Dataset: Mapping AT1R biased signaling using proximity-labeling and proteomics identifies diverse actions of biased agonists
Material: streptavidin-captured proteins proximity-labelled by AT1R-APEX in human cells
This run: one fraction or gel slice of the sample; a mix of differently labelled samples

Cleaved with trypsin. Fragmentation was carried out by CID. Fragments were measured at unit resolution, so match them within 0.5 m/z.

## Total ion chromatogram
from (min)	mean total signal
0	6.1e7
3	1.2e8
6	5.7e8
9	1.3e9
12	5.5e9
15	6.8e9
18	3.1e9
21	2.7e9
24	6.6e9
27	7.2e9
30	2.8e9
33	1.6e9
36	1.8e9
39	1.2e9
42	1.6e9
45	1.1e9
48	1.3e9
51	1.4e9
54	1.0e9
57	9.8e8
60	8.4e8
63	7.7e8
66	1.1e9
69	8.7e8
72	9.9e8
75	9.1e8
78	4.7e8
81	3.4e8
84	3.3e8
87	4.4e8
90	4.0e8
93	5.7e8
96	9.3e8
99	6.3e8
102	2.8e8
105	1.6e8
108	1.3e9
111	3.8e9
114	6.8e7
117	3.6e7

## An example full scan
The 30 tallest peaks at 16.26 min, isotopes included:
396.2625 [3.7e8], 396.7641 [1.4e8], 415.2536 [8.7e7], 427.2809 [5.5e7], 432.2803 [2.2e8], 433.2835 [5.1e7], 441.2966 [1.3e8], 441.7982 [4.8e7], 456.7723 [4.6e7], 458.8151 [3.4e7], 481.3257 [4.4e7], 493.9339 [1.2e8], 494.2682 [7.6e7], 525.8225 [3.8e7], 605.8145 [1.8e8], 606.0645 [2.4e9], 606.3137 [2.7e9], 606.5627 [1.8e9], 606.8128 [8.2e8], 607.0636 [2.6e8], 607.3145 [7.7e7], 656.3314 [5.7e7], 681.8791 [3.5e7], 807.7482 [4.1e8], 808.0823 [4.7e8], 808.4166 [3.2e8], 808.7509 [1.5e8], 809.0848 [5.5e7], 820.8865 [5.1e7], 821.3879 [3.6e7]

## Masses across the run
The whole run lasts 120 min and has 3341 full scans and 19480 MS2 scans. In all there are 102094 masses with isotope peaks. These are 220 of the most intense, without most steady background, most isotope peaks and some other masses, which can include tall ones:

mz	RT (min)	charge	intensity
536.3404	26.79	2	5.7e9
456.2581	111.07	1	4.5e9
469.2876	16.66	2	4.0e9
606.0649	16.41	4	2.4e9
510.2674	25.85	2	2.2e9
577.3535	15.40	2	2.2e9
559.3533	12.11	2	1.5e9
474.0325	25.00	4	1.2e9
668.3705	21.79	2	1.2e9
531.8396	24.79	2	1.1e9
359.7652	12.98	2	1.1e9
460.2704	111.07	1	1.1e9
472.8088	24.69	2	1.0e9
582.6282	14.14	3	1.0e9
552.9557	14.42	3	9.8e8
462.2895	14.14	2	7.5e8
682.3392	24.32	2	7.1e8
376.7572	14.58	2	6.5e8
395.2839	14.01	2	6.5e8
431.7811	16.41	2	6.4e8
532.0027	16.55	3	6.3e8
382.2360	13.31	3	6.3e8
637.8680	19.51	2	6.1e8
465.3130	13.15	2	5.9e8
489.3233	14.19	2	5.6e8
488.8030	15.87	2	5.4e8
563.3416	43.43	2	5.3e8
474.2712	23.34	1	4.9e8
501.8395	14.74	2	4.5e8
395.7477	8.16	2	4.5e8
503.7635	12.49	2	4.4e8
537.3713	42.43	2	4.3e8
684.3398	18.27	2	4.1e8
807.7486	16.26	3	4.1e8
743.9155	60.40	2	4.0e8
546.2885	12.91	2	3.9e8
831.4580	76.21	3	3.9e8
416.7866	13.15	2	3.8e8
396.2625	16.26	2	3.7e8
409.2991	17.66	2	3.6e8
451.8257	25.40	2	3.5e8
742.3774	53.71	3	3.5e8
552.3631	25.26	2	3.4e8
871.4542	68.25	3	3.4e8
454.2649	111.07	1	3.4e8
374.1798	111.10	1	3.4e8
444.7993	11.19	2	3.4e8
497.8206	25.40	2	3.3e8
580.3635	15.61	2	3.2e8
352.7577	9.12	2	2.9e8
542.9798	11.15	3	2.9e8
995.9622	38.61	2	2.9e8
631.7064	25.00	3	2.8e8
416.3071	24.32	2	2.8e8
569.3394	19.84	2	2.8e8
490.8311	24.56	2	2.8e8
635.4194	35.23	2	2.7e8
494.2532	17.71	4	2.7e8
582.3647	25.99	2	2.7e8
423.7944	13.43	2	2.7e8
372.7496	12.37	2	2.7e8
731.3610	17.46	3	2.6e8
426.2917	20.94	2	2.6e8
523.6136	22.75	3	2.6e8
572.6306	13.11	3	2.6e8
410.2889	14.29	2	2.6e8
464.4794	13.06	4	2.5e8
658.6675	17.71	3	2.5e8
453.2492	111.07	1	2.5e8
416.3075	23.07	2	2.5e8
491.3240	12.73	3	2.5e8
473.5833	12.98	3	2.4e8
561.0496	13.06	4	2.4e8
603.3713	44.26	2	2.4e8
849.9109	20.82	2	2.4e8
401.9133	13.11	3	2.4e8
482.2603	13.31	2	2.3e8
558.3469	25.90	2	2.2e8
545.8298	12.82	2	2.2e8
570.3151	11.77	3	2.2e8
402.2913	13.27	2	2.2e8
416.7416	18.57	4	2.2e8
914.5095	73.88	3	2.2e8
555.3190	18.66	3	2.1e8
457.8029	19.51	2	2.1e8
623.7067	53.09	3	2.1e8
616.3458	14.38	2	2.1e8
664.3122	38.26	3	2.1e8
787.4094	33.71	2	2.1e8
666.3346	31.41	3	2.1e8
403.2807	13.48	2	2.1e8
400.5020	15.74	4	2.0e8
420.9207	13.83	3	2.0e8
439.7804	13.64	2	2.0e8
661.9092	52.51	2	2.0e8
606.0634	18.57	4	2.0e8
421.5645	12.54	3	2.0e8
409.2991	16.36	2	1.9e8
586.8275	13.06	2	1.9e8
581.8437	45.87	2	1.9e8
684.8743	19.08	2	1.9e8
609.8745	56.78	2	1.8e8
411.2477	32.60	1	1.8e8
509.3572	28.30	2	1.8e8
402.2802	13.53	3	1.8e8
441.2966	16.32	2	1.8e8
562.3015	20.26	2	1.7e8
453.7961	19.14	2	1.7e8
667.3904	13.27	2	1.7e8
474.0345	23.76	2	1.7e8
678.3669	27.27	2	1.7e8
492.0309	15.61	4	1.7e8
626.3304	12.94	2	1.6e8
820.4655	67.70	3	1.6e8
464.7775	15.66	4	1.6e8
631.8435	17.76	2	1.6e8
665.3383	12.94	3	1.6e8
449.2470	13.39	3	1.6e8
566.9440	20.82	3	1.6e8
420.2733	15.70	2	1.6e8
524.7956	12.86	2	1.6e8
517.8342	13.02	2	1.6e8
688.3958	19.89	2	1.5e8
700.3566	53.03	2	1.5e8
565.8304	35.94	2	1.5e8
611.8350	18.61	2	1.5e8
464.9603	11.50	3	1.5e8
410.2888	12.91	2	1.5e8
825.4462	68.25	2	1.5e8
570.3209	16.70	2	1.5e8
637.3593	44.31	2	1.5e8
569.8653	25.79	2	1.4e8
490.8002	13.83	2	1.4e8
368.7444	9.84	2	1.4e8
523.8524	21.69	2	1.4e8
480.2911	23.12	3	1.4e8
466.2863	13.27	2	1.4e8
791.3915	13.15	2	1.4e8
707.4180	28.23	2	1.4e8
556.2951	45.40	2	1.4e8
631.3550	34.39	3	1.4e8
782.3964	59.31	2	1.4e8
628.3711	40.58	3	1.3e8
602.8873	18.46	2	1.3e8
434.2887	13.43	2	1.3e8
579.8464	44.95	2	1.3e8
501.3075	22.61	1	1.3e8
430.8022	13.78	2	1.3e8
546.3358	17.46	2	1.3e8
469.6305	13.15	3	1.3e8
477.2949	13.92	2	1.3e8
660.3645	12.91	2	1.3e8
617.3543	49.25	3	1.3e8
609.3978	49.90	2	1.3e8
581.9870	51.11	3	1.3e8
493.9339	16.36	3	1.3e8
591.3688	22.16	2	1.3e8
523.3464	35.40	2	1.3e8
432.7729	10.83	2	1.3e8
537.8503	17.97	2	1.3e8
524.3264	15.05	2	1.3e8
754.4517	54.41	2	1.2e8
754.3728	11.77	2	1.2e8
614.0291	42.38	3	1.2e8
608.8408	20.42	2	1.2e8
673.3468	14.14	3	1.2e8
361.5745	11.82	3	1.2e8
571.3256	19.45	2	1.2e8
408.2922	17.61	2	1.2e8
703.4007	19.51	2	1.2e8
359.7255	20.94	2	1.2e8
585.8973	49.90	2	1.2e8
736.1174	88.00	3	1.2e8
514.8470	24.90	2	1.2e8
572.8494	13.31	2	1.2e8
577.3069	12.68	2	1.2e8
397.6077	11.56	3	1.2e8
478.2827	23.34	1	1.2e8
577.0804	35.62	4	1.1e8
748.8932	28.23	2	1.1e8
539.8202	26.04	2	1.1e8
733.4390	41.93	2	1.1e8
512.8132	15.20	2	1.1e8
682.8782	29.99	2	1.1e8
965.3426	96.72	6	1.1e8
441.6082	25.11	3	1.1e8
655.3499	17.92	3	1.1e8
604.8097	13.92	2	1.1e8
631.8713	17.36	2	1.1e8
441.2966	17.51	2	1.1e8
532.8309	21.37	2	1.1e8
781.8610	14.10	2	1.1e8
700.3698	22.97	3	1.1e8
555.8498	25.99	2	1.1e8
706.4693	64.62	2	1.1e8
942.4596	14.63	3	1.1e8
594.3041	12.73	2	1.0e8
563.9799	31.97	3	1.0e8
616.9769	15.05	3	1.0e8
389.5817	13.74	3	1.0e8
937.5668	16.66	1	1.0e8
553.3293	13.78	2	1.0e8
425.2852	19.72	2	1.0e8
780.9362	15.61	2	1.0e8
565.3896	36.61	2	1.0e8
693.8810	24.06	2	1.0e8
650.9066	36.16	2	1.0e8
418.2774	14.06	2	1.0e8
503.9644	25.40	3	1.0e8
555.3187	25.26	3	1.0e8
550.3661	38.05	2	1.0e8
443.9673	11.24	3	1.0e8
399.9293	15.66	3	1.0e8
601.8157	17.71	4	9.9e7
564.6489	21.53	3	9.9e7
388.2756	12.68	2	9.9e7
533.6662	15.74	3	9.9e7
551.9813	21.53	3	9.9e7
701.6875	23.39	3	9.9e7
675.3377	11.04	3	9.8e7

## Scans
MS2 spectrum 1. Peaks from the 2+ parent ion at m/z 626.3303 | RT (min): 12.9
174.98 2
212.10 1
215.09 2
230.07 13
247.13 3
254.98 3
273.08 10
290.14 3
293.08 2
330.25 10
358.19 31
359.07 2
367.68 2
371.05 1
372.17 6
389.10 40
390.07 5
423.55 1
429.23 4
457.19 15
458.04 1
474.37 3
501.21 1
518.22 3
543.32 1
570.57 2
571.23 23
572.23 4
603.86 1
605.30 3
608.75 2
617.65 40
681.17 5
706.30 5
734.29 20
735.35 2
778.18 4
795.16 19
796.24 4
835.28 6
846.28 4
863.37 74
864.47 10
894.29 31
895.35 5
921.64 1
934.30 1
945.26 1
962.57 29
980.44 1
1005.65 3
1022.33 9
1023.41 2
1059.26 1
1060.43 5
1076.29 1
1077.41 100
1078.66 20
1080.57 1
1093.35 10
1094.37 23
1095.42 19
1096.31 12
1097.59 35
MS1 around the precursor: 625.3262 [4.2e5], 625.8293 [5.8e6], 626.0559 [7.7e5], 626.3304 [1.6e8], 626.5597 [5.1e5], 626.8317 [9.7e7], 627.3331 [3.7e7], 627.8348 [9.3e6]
Top hit: (+229.16)-QVNYEVDR 99%
Protein: Acetyl-CoA carboxylase 1 (ACACA, Q13085)
Annotated peaks: 174.98 y1; 273.08 y2-NH3; 290.14 y2; 330.25 a1; 358.19 b1; 359.07 b1 iso1; 372.17 y3-NH3; 389.10 y3; 390.07 y3 iso1; 429.23 a2; 457.19 b2; 458.04 b2 iso1; 518.22 y4; 571.23 b3; 572.23 b3 iso1; 617.65 p-H2O++; 681.17 y5; 706.30 a4; 734.29 b4; 735.35 b4 iso1; 778.18 y6-NH3; 795.16 y6; 796.24 y6 iso1; 835.28 a5; 846.28 b5-NH3; 863.37 b5; 864.47 b5 iso1; 894.29 y7; 895.35 y7 iso1; 962.57 b6; 1060.43 b7-NH3; 1077.41 b7

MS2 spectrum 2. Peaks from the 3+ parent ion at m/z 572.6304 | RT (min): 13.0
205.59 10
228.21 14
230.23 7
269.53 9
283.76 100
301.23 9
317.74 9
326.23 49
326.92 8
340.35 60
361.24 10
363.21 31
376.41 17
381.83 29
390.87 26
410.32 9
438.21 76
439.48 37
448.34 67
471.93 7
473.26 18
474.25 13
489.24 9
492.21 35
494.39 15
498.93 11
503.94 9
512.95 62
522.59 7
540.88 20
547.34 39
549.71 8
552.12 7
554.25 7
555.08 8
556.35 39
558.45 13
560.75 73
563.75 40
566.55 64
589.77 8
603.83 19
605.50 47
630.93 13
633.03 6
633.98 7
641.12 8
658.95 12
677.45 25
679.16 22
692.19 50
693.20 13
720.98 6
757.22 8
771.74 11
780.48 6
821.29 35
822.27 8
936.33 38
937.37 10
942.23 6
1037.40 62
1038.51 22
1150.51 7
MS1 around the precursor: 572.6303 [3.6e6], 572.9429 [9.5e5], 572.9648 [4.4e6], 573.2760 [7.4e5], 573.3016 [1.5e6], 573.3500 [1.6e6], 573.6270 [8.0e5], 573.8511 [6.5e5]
Top hit: (+229.16)-AHQITDESLESTR 99%
Protein: Synaptosomal-associated protein 23 (SNAP23, O00161)
Annotated peaks: 283.76 b3++; 301.23 b1; 340.35 b4++; 363.21 y3; 390.87 b5++; 410.32 a2; 438.21 b2; 448.34 b6++; 492.21 y4; 503.94 b7-H2O++; 512.95 b7++; 547.34 b8-H2O++; 556.35 b8++; 603.83 b9-H2O++; 605.50 y5; 630.93 y11-H2O++; 677.45 b10++; 679.16 b4; 692.19 y6; 693.20 y6 iso1; 720.98 b11++; 771.74 b12++; 780.48 b5; 821.29 y7; 822.27 y7 iso1; 936.33 y8; 937.37 y8 iso1; 1037.40 y9; 1038.51 y9 iso1; 1150.51 y10

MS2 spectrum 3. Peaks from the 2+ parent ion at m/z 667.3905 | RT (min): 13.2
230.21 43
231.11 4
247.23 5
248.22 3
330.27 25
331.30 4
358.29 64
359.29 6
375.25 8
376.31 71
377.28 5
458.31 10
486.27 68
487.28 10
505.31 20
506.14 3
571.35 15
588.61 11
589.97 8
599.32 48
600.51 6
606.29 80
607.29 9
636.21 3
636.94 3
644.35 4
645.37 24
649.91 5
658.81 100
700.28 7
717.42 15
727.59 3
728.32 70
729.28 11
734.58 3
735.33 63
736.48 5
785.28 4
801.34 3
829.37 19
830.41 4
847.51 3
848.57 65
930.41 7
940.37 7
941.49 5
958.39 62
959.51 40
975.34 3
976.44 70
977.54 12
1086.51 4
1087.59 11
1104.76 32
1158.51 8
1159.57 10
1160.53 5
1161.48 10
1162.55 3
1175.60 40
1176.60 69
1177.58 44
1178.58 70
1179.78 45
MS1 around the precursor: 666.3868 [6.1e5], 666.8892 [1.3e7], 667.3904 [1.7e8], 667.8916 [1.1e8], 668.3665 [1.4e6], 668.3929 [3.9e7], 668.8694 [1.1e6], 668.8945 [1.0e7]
Top hit: (+229.16)-QQLETEK(+229.16) 99%
Protein: Ezrin (EZR, P15311)
Annotated peaks: 330.27 a1; 358.29 b1 or y1-H2O; 376.31 y1; 377.28 y1 iso1; 458.31 a2; 486.27 b2; 505.31 y2; 506.14 y2 iso1; 571.35 a3; 599.32 b3; 600.51 b3 iso1; 606.29 y3; 607.29 y3 iso1; 658.81 p-H2O++; 700.28 a4; 717.42 y4-H2O; 728.32 b4; 729.28 b4 iso1; 735.33 y4; 736.48 y4 iso1; 801.34 a5; 829.37 b5; 848.57 y5; 930.41 a6; 940.37 b6-H2O; 958.39 b6; 959.51 b6 iso1; 976.44 y6; 977.54 y6 iso1

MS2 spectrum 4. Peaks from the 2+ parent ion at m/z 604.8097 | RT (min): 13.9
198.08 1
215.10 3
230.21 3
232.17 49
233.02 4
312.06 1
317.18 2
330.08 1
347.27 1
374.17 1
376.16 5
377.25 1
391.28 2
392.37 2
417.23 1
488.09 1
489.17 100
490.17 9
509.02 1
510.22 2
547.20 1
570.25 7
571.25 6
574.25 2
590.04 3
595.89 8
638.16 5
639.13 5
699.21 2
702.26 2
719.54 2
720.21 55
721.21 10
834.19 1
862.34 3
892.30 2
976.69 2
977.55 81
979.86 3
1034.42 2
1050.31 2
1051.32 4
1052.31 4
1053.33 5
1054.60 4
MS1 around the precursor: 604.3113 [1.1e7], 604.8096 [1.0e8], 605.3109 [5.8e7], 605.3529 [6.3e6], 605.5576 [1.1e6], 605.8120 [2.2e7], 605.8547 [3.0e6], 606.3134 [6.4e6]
Top hit: (+229.16)-SGDLPYDGR 99%
Protein: Lipolysis-stimulated lipoprotein receptor (LSR, Q86X29)
Annotated peaks: 215.10 y2-NH3; 232.17 y2; 489.17 b3; 490.17 b3 iso1; 510.22 y4; 574.25 a4; 590.04 y5-NH3; 595.89 p-H2O++; 720.21 y6; 721.21 y6 iso1; 862.34 b6; 892.30 y8; 977.55 b7; 1034.42 b8

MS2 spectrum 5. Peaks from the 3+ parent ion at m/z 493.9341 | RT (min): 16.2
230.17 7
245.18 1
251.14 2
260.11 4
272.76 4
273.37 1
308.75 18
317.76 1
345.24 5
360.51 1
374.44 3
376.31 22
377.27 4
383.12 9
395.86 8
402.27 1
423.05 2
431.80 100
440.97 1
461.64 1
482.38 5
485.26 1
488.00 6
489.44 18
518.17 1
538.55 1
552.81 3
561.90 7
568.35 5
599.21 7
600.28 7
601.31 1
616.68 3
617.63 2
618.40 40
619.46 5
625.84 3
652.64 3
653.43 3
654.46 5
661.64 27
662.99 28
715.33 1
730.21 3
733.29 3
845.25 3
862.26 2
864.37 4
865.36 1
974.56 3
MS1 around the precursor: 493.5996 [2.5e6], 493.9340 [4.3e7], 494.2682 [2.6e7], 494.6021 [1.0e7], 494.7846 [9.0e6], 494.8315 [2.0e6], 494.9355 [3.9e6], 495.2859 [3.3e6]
Top hit: (+229.16)-DRDMDELK(+229.16) 99%
Protein: Sodium/potassium-transporting ATPase subunit alpha-1 (ATP1A1, P05023)
Annotated peaks: 251.14 b2++; 308.75 b3++; 345.24 b1; 374.44 b4++; 376.31 y1; 377.27 y1 iso1; 431.80 b5++; 489.44 y2; 552.81 b7++; 568.35 y7++; 618.40 y3; 619.46 y3 iso1; 864.37 y5; 865.36 y5 iso1

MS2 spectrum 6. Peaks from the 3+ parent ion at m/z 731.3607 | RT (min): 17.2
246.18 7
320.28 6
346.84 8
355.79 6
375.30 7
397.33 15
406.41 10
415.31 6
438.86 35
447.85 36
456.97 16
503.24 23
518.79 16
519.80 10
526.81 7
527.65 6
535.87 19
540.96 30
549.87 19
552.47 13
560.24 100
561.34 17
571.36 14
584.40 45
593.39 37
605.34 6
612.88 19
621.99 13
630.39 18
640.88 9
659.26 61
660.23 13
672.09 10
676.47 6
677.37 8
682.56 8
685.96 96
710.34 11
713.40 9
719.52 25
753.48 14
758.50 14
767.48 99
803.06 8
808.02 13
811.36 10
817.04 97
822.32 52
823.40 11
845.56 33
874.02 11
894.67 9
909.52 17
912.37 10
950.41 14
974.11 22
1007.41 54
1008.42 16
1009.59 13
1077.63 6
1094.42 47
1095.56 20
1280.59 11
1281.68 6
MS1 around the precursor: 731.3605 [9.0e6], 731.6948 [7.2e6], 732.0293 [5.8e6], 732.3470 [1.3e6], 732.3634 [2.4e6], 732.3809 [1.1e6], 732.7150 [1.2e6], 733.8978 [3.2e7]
Top hit: (+229.16)-NAHSATTWSGQYVGGAEAR 99%
Protein: Streptavidin (P22629, Streptomyces avidinii), a common contaminant
Annotated peaks: 246.18 y2; 320.28 b4++; 355.79 b5++; 375.30 y3; 406.41 b6++; 415.31 b2; 456.97 b7++; 503.24 y5; 549.87 b8++; 560.24 y6; 561.34 y6 iso1; 584.40 b9-H2O++; 593.39 b9++; 612.88 b10-H2O++; 621.99 b10++; 640.88 y12++; 659.26 y7; 660.23 y7 iso1; 685.96 b11++; 710.34 b5; 758.50 b12-H2O++; 767.48 b12++; 808.02 b13-H2O++; 811.36 b6; 817.04 b13++; 822.32 y8; 823.40 y8 iso1; 845.56 b14++; 874.02 b15++; 909.52 b16++; 912.37 b7; 950.41 y9; 974.11 b17++; 1007.41 y10; 1008.42 y10 iso1; 1094.42 y11; 1095.56 y11 iso1; 1280.59 y12; 1281.68 y12 iso1

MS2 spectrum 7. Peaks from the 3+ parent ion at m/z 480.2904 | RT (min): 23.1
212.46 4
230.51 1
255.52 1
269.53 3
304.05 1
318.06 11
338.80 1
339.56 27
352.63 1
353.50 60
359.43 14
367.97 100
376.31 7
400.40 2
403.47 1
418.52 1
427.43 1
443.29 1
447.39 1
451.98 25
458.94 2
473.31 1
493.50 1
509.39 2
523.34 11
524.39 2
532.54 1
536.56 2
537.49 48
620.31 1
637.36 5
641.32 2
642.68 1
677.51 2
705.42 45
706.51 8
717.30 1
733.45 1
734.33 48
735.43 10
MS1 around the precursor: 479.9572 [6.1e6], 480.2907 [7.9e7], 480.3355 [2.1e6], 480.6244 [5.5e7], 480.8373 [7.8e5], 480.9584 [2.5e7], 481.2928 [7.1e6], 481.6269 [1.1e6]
Top hit: (+229.16)-IGHPAPNFK(+229.16) 99%
Protein: Peroxiredoxin-1 (PRDX1, Q06830)
Annotated peaks: 318.06 b4++; 353.50 b5++; 367.97 y4++; 376.31 y1; 400.40 b2; 451.98 y6++; 458.94 b7++; 523.34 y2; 524.39 y2 iso1; 537.49 b3; 637.36 y3; 705.42 b5; 706.51 b5 iso1; 734.33 y4; 735.43 y4 iso1

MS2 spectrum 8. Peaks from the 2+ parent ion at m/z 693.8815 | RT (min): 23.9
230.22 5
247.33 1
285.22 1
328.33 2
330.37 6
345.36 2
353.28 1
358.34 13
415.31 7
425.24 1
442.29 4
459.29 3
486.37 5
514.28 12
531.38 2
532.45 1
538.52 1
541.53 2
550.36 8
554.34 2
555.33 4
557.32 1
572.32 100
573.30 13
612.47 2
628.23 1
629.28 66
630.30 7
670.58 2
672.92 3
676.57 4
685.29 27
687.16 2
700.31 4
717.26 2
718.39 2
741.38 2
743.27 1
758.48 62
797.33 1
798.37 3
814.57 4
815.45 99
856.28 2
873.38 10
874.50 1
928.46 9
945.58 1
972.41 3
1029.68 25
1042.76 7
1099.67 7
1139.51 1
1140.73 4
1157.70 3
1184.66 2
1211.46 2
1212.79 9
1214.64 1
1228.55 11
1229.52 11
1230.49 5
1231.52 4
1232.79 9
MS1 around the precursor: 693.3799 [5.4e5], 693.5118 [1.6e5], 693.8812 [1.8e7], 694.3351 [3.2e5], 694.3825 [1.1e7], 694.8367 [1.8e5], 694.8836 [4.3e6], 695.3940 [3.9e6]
Top hit: (+229.16)-QGVDADINGLR 99%
Protein: Keratin, type I cytoskeletal 9 (KRT9, P35527) (or a close relative), a common contaminant
Annotated peaks: 330.37 a1; 345.36 y3; 358.34 b1; 415.31 b2; 442.29 y4-NH3; 459.29 y4; 486.37 a3; 514.28 b3; 555.33 y5-NH3; 572.32 y5; 573.30 y5 iso1; 629.28 b4; 630.30 b4 iso1; 700.31 b5; 758.48 y7; 798.37 b6-NH3; 815.45 b6; 873.38 y8; 874.50 y8 iso1; 928.46 b7; 972.41 y9; 1029.68 y10; 1042.76 b8; 1099.67 b9; 1212.79 b10

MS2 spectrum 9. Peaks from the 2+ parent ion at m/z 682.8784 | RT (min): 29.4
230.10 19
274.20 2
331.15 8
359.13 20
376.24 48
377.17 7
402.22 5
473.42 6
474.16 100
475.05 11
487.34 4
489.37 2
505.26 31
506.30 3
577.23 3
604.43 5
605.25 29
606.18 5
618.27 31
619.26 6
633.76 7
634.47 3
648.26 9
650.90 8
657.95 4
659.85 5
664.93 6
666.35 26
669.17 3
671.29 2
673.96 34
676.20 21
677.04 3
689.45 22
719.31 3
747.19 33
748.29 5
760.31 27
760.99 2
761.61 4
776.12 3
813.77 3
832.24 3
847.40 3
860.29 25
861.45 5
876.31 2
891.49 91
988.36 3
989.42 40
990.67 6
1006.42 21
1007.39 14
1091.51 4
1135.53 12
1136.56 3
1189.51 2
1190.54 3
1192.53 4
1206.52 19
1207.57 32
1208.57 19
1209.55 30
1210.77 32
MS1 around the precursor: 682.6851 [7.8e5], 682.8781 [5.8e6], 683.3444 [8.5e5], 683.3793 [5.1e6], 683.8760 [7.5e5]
Top hit: (+229.16)-EDMAALEK(+229.16) 99%
Protein: Tubulin alpha-1B chain (TUBA1B, P68363) (or a close relative)
Annotated peaks: 331.15 a1; 359.13 b1; 376.24 y1; 377.17 y1 iso1; 474.16 b2; 475.05 b2 iso1; 505.26 y2; 506.30 y2 iso1; 577.23 a3; 605.25 b3; 606.18 b3 iso1; 618.27 y3; 619.26 y3 iso1; 648.26 a4; 671.29 y4-H2O; 673.96 p-H2O++; 676.20 b4; 677.04 b4 iso1; 689.45 y4; 719.31 a5; 747.19 b5; 748.29 b5 iso1; 760.31 y5; 860.29 b6; 861.45 b6 iso1; 891.49 y6; 989.42 b7; 1006.42 y7; 1007.39 y7 iso1

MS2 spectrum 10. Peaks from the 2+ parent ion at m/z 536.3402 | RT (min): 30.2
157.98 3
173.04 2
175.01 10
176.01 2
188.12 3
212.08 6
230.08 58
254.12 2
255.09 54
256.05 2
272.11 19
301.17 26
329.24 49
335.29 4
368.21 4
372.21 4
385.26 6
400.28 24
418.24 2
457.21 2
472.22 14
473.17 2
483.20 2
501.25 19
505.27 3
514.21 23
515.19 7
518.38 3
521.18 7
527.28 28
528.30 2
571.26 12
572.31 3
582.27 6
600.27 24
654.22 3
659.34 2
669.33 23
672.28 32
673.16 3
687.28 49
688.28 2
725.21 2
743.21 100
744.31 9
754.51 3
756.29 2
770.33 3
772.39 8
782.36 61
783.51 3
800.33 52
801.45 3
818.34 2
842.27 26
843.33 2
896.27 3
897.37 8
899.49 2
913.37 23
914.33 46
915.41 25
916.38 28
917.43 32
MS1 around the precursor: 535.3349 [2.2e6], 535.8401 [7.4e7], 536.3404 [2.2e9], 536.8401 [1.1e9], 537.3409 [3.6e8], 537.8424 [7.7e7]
Top hit: (+229.16)-VATVSLPR 99%
Protein: Trypsin (P00761, Sus scrofa), a common contaminant
Annotated peaks: 157.98 y1-NH3; 175.01 y1; 255.09 y2-NH3; 272.11 y2; 301.17 a1; 329.24 b1; 368.21 y3-NH3; 385.26 y3; 400.28 b2; 472.22 y4; 483.20 b3-H2O; 501.25 b3; 527.28 p-H2O++; 571.26 y5; 582.27 b4-H2O; 600.27 b4; 654.22 y6-H2O; 669.33 b5-H2O; 672.28 y6; 673.16 y6 iso1; 687.28 b5; 688.28 b5 iso1; 743.21 y7; 744.31 y7 iso1; 772.39 a6; 782.36 b6-H2O; 783.51 b6-H2O iso1; 800.33 b6; 801.45 b6 iso1; 897.37 b7

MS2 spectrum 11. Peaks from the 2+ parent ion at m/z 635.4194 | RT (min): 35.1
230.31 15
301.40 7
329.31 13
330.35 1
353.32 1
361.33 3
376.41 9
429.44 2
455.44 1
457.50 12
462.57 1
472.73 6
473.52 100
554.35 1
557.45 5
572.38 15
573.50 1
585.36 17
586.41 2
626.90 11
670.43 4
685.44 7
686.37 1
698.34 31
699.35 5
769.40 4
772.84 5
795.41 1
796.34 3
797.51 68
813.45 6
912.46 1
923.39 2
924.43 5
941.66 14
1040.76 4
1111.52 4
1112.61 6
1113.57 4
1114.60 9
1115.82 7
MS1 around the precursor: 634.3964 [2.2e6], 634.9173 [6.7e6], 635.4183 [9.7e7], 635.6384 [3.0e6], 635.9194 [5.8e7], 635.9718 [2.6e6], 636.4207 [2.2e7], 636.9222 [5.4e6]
Top hit: (+229.16)-VQQLVPK(+229.16) 99%
Protein: Alpha-actinin-4 (ACTN4, O43707)
Annotated peaks: 301.40 a1; 329.31 b1; 376.41 y1; 457.50 b2; 473.52 y2; 557.45 a3; 572.38 y3; 573.50 y3 iso1; 585.36 b3; 586.41 b3 iso1; 670.43 a4; 685.44 y4; 686.37 y4 iso1; 698.34 b4; 699.35 b4 iso1; 797.51 b5; 813.45 y5; 941.66 y6

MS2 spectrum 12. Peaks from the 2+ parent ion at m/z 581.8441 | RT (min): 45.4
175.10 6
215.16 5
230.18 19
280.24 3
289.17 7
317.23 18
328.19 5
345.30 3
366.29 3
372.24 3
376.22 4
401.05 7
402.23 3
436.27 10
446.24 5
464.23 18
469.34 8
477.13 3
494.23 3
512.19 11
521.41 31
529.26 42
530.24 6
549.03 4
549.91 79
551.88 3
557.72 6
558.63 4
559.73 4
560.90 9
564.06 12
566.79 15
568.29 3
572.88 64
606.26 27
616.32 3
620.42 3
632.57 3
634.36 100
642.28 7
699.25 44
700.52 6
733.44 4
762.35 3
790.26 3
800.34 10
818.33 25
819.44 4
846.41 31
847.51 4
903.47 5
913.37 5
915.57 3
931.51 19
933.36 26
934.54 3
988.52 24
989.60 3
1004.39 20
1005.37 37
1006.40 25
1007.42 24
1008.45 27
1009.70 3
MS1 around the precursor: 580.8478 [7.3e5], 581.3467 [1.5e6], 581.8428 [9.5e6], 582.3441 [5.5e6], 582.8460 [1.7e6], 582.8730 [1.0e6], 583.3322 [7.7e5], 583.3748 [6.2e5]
Top hit: (+229.16)-SFGLPSIGR 99%
Protein: Propionyl-CoA carboxylase alpha chain, mitochondrial (PCCA, P05165)
Annotated peaks: 175.10 y1; 215.16 y2-NH3; 289.17 a1; 317.23 b1; 328.19 y3-NH3; 345.30 y3; 436.27 a2; 446.24 b2-H2O; 464.23 b2; 512.19 y5-NH3; 521.41 b3; 529.26 y5; 530.24 y5 iso1; 572.88 p-H2O++; 616.32 b4-H2O; 634.36 b4; 642.28 y6; 699.25 y7; 800.34 b6-H2O; 818.33 b6; 819.44 b6 iso1; 846.41 y8; 847.51 y8 iso1; 903.47 a7; 931.51 b7; 988.52 b8; 989.60 b8 iso1

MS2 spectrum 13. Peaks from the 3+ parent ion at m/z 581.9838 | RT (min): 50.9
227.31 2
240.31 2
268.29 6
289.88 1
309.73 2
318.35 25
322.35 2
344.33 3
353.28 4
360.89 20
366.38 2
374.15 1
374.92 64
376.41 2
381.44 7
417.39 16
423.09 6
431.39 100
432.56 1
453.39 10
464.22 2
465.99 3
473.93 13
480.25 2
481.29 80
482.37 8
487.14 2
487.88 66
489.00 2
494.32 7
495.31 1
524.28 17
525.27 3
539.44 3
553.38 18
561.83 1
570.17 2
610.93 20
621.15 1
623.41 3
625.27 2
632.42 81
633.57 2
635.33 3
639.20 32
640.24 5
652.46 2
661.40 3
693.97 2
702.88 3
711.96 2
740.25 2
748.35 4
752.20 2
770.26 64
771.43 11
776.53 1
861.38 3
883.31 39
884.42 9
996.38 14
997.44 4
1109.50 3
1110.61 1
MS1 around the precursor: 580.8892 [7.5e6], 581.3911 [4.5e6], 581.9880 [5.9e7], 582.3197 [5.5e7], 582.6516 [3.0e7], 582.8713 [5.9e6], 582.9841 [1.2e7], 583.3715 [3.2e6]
Top hit: (+229.16)-NHPGLLLMDTTFR 99%
Protein: Pyruvate carboxylase, mitochondrial (PC, P11498)
Annotated peaks: 318.35 b4++; 374.92 b5++; 423.09 y3; 431.39 b6++; 481.29 b2; 482.37 b2 iso1; 487.88 b7++; 524.28 y4; 525.27 y4 iso1; 553.38 b8++; 610.93 b9++; 623.41 y11-H2O++; 632.42 y11++; 635.33 b4; 639.20 y5; 640.24 y5 iso1; 661.40 b10++; 702.88 b11-H2O++; 748.35 b5; 752.20 y6-H2O; 770.26 y6; 771.43 y6 iso1; 861.38 b6; 883.31 y7; 884.42 y7 iso1; 996.38 y8; 997.44 y8 iso1; 1109.50 y9; 1110.61 y9 iso1

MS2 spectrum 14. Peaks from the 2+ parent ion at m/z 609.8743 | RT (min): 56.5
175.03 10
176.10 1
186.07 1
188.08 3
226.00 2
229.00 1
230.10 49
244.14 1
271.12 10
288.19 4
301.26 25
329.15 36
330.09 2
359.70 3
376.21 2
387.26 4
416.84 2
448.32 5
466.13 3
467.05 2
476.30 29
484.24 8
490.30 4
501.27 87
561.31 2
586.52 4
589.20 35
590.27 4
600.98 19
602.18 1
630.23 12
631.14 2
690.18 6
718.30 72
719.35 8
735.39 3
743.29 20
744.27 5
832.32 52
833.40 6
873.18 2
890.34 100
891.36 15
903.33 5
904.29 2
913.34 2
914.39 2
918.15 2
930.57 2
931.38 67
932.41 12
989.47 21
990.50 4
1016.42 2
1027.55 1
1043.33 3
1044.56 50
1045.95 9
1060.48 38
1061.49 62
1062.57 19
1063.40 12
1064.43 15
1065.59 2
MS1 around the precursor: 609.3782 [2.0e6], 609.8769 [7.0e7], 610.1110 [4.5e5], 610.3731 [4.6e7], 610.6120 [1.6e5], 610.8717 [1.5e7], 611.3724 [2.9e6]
Top hit: (+229.16)-VFLENVIR 99%
Protein: Histone H4 (H4C1, P62805)
Annotated peaks: 175.03 y1; 271.12 y2-NH3; 288.19 y2; 301.26 a1; 329.15 b1; 387.26 y3; 448.32 a2; 476.30 b2; 484.24 y4-NH3; 501.27 y4; 561.31 a3; 589.20 b3; 590.27 b3 iso1; 600.98 p-H2O++; 630.23 y5; 631.14 y5 iso1; 718.30 b4; 719.35 b4 iso1; 743.29 y6; 744.27 y6 iso1; 832.32 b5; 833.40 b5 iso1; 890.34 y7; 891.36 y7 iso1; 931.38 b6; 932.41 b6 iso1; 1044.56 b7

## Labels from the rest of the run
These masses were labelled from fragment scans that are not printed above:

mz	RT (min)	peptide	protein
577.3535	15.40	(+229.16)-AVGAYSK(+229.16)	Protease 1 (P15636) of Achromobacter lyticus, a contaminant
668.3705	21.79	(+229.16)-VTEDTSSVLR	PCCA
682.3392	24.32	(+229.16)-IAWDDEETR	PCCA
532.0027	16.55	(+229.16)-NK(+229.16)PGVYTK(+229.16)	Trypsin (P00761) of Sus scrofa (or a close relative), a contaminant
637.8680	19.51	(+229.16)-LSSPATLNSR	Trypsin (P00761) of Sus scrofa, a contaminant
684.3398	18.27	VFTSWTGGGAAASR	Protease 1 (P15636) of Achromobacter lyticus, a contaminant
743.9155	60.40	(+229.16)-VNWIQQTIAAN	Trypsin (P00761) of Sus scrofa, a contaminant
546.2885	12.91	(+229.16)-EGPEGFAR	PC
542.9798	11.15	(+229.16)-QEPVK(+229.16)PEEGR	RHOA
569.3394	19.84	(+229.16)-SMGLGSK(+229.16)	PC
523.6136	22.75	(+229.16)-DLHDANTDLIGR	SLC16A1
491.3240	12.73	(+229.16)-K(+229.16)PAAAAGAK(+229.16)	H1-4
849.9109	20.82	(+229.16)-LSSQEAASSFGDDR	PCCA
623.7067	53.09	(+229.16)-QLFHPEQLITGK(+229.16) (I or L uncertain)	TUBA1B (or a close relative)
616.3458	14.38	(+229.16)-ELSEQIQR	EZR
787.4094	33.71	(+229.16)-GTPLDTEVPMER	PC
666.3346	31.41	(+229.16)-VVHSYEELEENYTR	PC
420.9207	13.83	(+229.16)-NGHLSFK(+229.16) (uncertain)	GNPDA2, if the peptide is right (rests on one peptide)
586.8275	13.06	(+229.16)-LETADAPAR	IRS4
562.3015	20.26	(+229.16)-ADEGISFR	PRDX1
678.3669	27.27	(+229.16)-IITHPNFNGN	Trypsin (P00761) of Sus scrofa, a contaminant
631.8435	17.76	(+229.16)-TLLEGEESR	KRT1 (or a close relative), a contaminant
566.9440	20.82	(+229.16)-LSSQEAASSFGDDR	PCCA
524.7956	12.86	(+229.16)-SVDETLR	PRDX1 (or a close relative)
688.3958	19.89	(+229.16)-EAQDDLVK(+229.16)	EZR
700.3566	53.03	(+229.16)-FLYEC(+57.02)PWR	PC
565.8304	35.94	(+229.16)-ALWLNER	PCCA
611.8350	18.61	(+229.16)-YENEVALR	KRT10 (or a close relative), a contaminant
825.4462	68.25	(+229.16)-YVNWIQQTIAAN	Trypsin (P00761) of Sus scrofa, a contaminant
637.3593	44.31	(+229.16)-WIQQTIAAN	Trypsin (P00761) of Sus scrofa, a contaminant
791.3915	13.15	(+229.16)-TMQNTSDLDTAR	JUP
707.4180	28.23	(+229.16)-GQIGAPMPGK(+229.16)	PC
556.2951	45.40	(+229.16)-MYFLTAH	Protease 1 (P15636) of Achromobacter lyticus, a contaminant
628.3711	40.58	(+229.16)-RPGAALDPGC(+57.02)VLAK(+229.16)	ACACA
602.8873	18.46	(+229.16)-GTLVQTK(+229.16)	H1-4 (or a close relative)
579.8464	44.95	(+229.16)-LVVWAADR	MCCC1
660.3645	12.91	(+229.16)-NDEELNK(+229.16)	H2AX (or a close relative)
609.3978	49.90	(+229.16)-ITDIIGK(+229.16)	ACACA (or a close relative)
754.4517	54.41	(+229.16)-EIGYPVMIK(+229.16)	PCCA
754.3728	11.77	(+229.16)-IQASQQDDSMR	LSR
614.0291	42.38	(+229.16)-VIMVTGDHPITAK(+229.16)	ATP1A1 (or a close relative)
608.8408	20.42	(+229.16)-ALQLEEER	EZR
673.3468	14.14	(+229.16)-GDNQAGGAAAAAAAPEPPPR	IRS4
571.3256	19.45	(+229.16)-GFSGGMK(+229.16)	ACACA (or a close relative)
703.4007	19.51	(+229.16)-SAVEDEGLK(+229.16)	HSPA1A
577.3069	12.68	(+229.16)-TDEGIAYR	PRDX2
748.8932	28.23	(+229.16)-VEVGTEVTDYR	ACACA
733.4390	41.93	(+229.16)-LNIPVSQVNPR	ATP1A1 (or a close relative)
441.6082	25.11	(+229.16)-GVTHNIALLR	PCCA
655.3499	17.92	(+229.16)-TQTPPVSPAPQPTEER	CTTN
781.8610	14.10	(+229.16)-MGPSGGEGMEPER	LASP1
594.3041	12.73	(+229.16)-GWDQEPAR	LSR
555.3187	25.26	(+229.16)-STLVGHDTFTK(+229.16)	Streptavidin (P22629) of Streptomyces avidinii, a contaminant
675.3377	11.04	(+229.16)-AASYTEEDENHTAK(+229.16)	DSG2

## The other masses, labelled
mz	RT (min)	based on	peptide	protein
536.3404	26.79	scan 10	(+229.16)-VATVSLPR	Trypsin (P00761) of Sus scrofa, a contaminant
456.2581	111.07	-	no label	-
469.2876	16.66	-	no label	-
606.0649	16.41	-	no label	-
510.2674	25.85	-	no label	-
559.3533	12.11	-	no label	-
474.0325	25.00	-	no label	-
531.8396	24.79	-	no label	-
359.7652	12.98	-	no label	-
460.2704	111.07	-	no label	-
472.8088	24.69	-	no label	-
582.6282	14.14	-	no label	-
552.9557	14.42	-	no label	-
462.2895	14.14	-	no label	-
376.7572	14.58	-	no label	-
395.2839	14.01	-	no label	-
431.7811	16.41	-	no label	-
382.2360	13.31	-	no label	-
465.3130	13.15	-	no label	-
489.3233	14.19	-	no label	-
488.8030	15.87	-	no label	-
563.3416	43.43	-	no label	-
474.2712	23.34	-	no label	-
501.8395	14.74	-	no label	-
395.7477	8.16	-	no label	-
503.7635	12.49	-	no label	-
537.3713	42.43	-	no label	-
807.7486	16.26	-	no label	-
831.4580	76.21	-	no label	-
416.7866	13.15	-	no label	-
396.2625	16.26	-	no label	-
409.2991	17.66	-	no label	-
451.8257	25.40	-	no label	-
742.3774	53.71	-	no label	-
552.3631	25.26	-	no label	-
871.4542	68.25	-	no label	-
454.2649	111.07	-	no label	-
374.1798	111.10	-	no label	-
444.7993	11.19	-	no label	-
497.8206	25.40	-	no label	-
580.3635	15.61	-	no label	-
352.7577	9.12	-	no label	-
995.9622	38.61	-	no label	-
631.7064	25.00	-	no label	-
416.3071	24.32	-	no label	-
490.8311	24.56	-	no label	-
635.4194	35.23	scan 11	(+229.16)-VQQLVPK(+229.16)	ACTN4
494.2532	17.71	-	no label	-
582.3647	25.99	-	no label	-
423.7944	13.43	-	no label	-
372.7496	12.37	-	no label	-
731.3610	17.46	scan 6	(+229.16)-NAHSATTWSGQYVGGAEAR	Streptavidin (P22629) of Streptomyces avidinii, a contaminant
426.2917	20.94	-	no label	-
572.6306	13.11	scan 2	(+229.16)-AHQITDESLESTR	SNAP23
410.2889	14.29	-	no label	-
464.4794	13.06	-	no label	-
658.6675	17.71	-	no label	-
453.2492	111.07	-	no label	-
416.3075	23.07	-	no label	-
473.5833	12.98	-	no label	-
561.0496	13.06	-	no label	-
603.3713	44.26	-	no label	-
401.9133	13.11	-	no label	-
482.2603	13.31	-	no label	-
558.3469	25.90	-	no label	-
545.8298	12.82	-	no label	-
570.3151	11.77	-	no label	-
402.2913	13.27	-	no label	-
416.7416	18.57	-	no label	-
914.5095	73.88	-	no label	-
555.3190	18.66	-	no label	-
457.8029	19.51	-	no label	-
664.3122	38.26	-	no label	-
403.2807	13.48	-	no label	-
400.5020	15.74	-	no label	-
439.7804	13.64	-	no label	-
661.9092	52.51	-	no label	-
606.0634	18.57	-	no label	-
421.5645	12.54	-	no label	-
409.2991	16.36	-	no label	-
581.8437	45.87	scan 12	(+229.16)-SFGLPSIGR	PCCA
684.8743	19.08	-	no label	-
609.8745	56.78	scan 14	(+229.16)-VFLENVIR	H4C1
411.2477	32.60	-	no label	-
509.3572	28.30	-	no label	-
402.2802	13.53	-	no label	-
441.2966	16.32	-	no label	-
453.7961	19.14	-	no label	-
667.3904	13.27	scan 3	(+229.16)-QQLETEK(+229.16)	EZR
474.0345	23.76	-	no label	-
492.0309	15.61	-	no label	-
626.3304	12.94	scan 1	(+229.16)-QVNYEVDR	ACACA
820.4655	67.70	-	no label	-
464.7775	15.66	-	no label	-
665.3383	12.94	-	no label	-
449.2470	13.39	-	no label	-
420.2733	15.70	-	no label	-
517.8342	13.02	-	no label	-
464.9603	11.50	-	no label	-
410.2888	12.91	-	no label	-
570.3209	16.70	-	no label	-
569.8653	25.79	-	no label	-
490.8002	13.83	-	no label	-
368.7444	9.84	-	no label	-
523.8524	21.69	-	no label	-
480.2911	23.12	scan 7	(+229.16)-IGHPAPNFK(+229.16)	PRDX1
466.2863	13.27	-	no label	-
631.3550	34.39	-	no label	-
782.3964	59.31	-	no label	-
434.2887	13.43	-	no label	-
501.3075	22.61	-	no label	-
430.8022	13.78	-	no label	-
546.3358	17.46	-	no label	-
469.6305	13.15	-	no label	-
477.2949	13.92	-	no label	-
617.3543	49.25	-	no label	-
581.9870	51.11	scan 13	(+229.16)-NHPGLLLMDTTFR	PC
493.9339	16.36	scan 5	(+229.16)-DRDMDELK(+229.16)	ATP1A1
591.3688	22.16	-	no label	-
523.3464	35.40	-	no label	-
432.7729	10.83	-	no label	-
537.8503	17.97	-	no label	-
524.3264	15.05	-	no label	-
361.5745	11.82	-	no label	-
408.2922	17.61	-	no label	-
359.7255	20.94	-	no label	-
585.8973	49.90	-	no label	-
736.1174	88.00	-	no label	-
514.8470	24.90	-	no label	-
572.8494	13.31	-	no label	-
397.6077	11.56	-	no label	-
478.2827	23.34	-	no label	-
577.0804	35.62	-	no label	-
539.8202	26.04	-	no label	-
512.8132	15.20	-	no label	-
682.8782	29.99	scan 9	(+229.16)-EDMAALEK(+229.16)	TUBA1B (or a close relative)
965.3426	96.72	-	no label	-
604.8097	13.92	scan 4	(+229.16)-SGDLPYDGR	LSR
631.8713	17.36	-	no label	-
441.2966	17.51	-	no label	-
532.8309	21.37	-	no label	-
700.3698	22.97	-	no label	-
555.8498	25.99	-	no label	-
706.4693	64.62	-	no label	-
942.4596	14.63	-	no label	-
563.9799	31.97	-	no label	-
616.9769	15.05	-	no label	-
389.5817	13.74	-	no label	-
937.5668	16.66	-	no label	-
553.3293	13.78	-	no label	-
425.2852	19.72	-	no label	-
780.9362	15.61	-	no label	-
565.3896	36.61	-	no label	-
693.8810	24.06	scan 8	(+229.16)-QGVDADINGLR	KRT9 (or a close relative), a contaminant
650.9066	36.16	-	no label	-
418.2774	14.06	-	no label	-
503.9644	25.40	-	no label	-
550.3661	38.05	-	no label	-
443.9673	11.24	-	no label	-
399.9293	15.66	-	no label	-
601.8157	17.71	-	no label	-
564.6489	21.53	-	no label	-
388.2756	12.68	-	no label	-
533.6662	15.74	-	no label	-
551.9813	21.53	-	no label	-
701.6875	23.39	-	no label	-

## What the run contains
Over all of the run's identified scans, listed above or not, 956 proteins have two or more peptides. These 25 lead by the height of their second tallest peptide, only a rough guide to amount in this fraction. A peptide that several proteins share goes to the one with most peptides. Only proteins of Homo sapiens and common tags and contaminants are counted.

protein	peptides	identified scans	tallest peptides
Propionyl-CoA carboxylase alpha chain, mitochondrial (PCCA, P05165)	55	91	1.2e9 7.1e8 2.4e8
Actin, cytoplasmic 2 (ACTG1, P63261)	26	42	9.0e8 6.7e8 4.8e8
Trypsin (P00761, Sus scrofa), a common contaminant	15	78	5.7e9 6.3e8 6.1e8
Protease 1 (P15636, Achromobacter lyticus), a common contaminant	33	55	2.2e9 4.1e8 1.4e8
Pyruvate carboxylase, mitochondrial (PC, P11498)	74	129	3.9e8 2.8e8 2.1e8
Ezrin (EZR, P15311)	22	24	2.1e8 1.7e8 1.5e8
Keratin, type II cytoskeletal 1 (KRT1, P04264), a common contaminant	25	30	1.9e8 1.6e8 7.3e7
Peroxiredoxin-1 (PRDX1, Q06830)	11	13	1.7e8 1.6e8 1.4e8
Keratin, type I cytoskeletal 10 (KRT10, P13645), a common contaminant	19	22	1.6e8 1.5e8 6.6e7
Acetyl-CoA carboxylase 1 (ACACA, Q13085)	113	142	1.6e8 1.3e8 1.3e8
Histone H1.4 (H1-4, P10412)	5	5	2.5e8 1.3e8 5.9e7
Sodium/potassium-transporting ATPase subunit alpha-1 (ATP1A1, P05023)	35	50	1.3e8 1.2e8 1.1e8
Insulin receptor substrate 4 (IRS4, O14654)	40	44	1.9e8 1.2e8 8.6e7
Heat shock 70 kDa protein 1A (HSPA1A, P0DMV8)	26	33	2.0e8 1.2e8 4.3e7
Tubulin alpha-1B chain (TUBA1B, P68363) (or a close relative)	19	22	2.1e8 1.1e8 9.2e7
Lipolysis-stimulated lipoprotein receptor (LSR, Q86X29)	16	19	1.2e8 1.1e8 1.0e8
Histone H2AX (H2AX, P16104)	3	3	1.3e8 1.1e8 1.1e6
Streptavidin (P22629, Streptomyces avidinii), a common contaminant	29	78	2.6e8 1.0e8 8.0e7
Alpha-actinin-4 (ACTN4, O43707)	53	56	2.7e8 9.6e7 8.7e7
Keratin, type I cytoskeletal 9 (KRT9, P35527), a common contaminant	18	24	1.0e8 9.6e7 5.7e7
Monocarboxylate transporter 1 (SLC16A1, P53985)	4	6	2.6e8 9.0e7 3.4e7
Desmoglein-2 (DSG2, Q14126)	18	18	9.8e7 8.6e7 1.6e7
Peroxiredoxin-2 (PRDX2, P32119)	7	7	1.2e8 8.2e7 6.8e7
Neutral amino acid transporter B(0) (SLC1A5, Q15758)	7	8	8.3e7 7.7e7 7.4e7
Band 4.1-like protein 3 (EPB41L3, Q9Y2J2)	15	17	7.6e7 7.4e7 2.2e7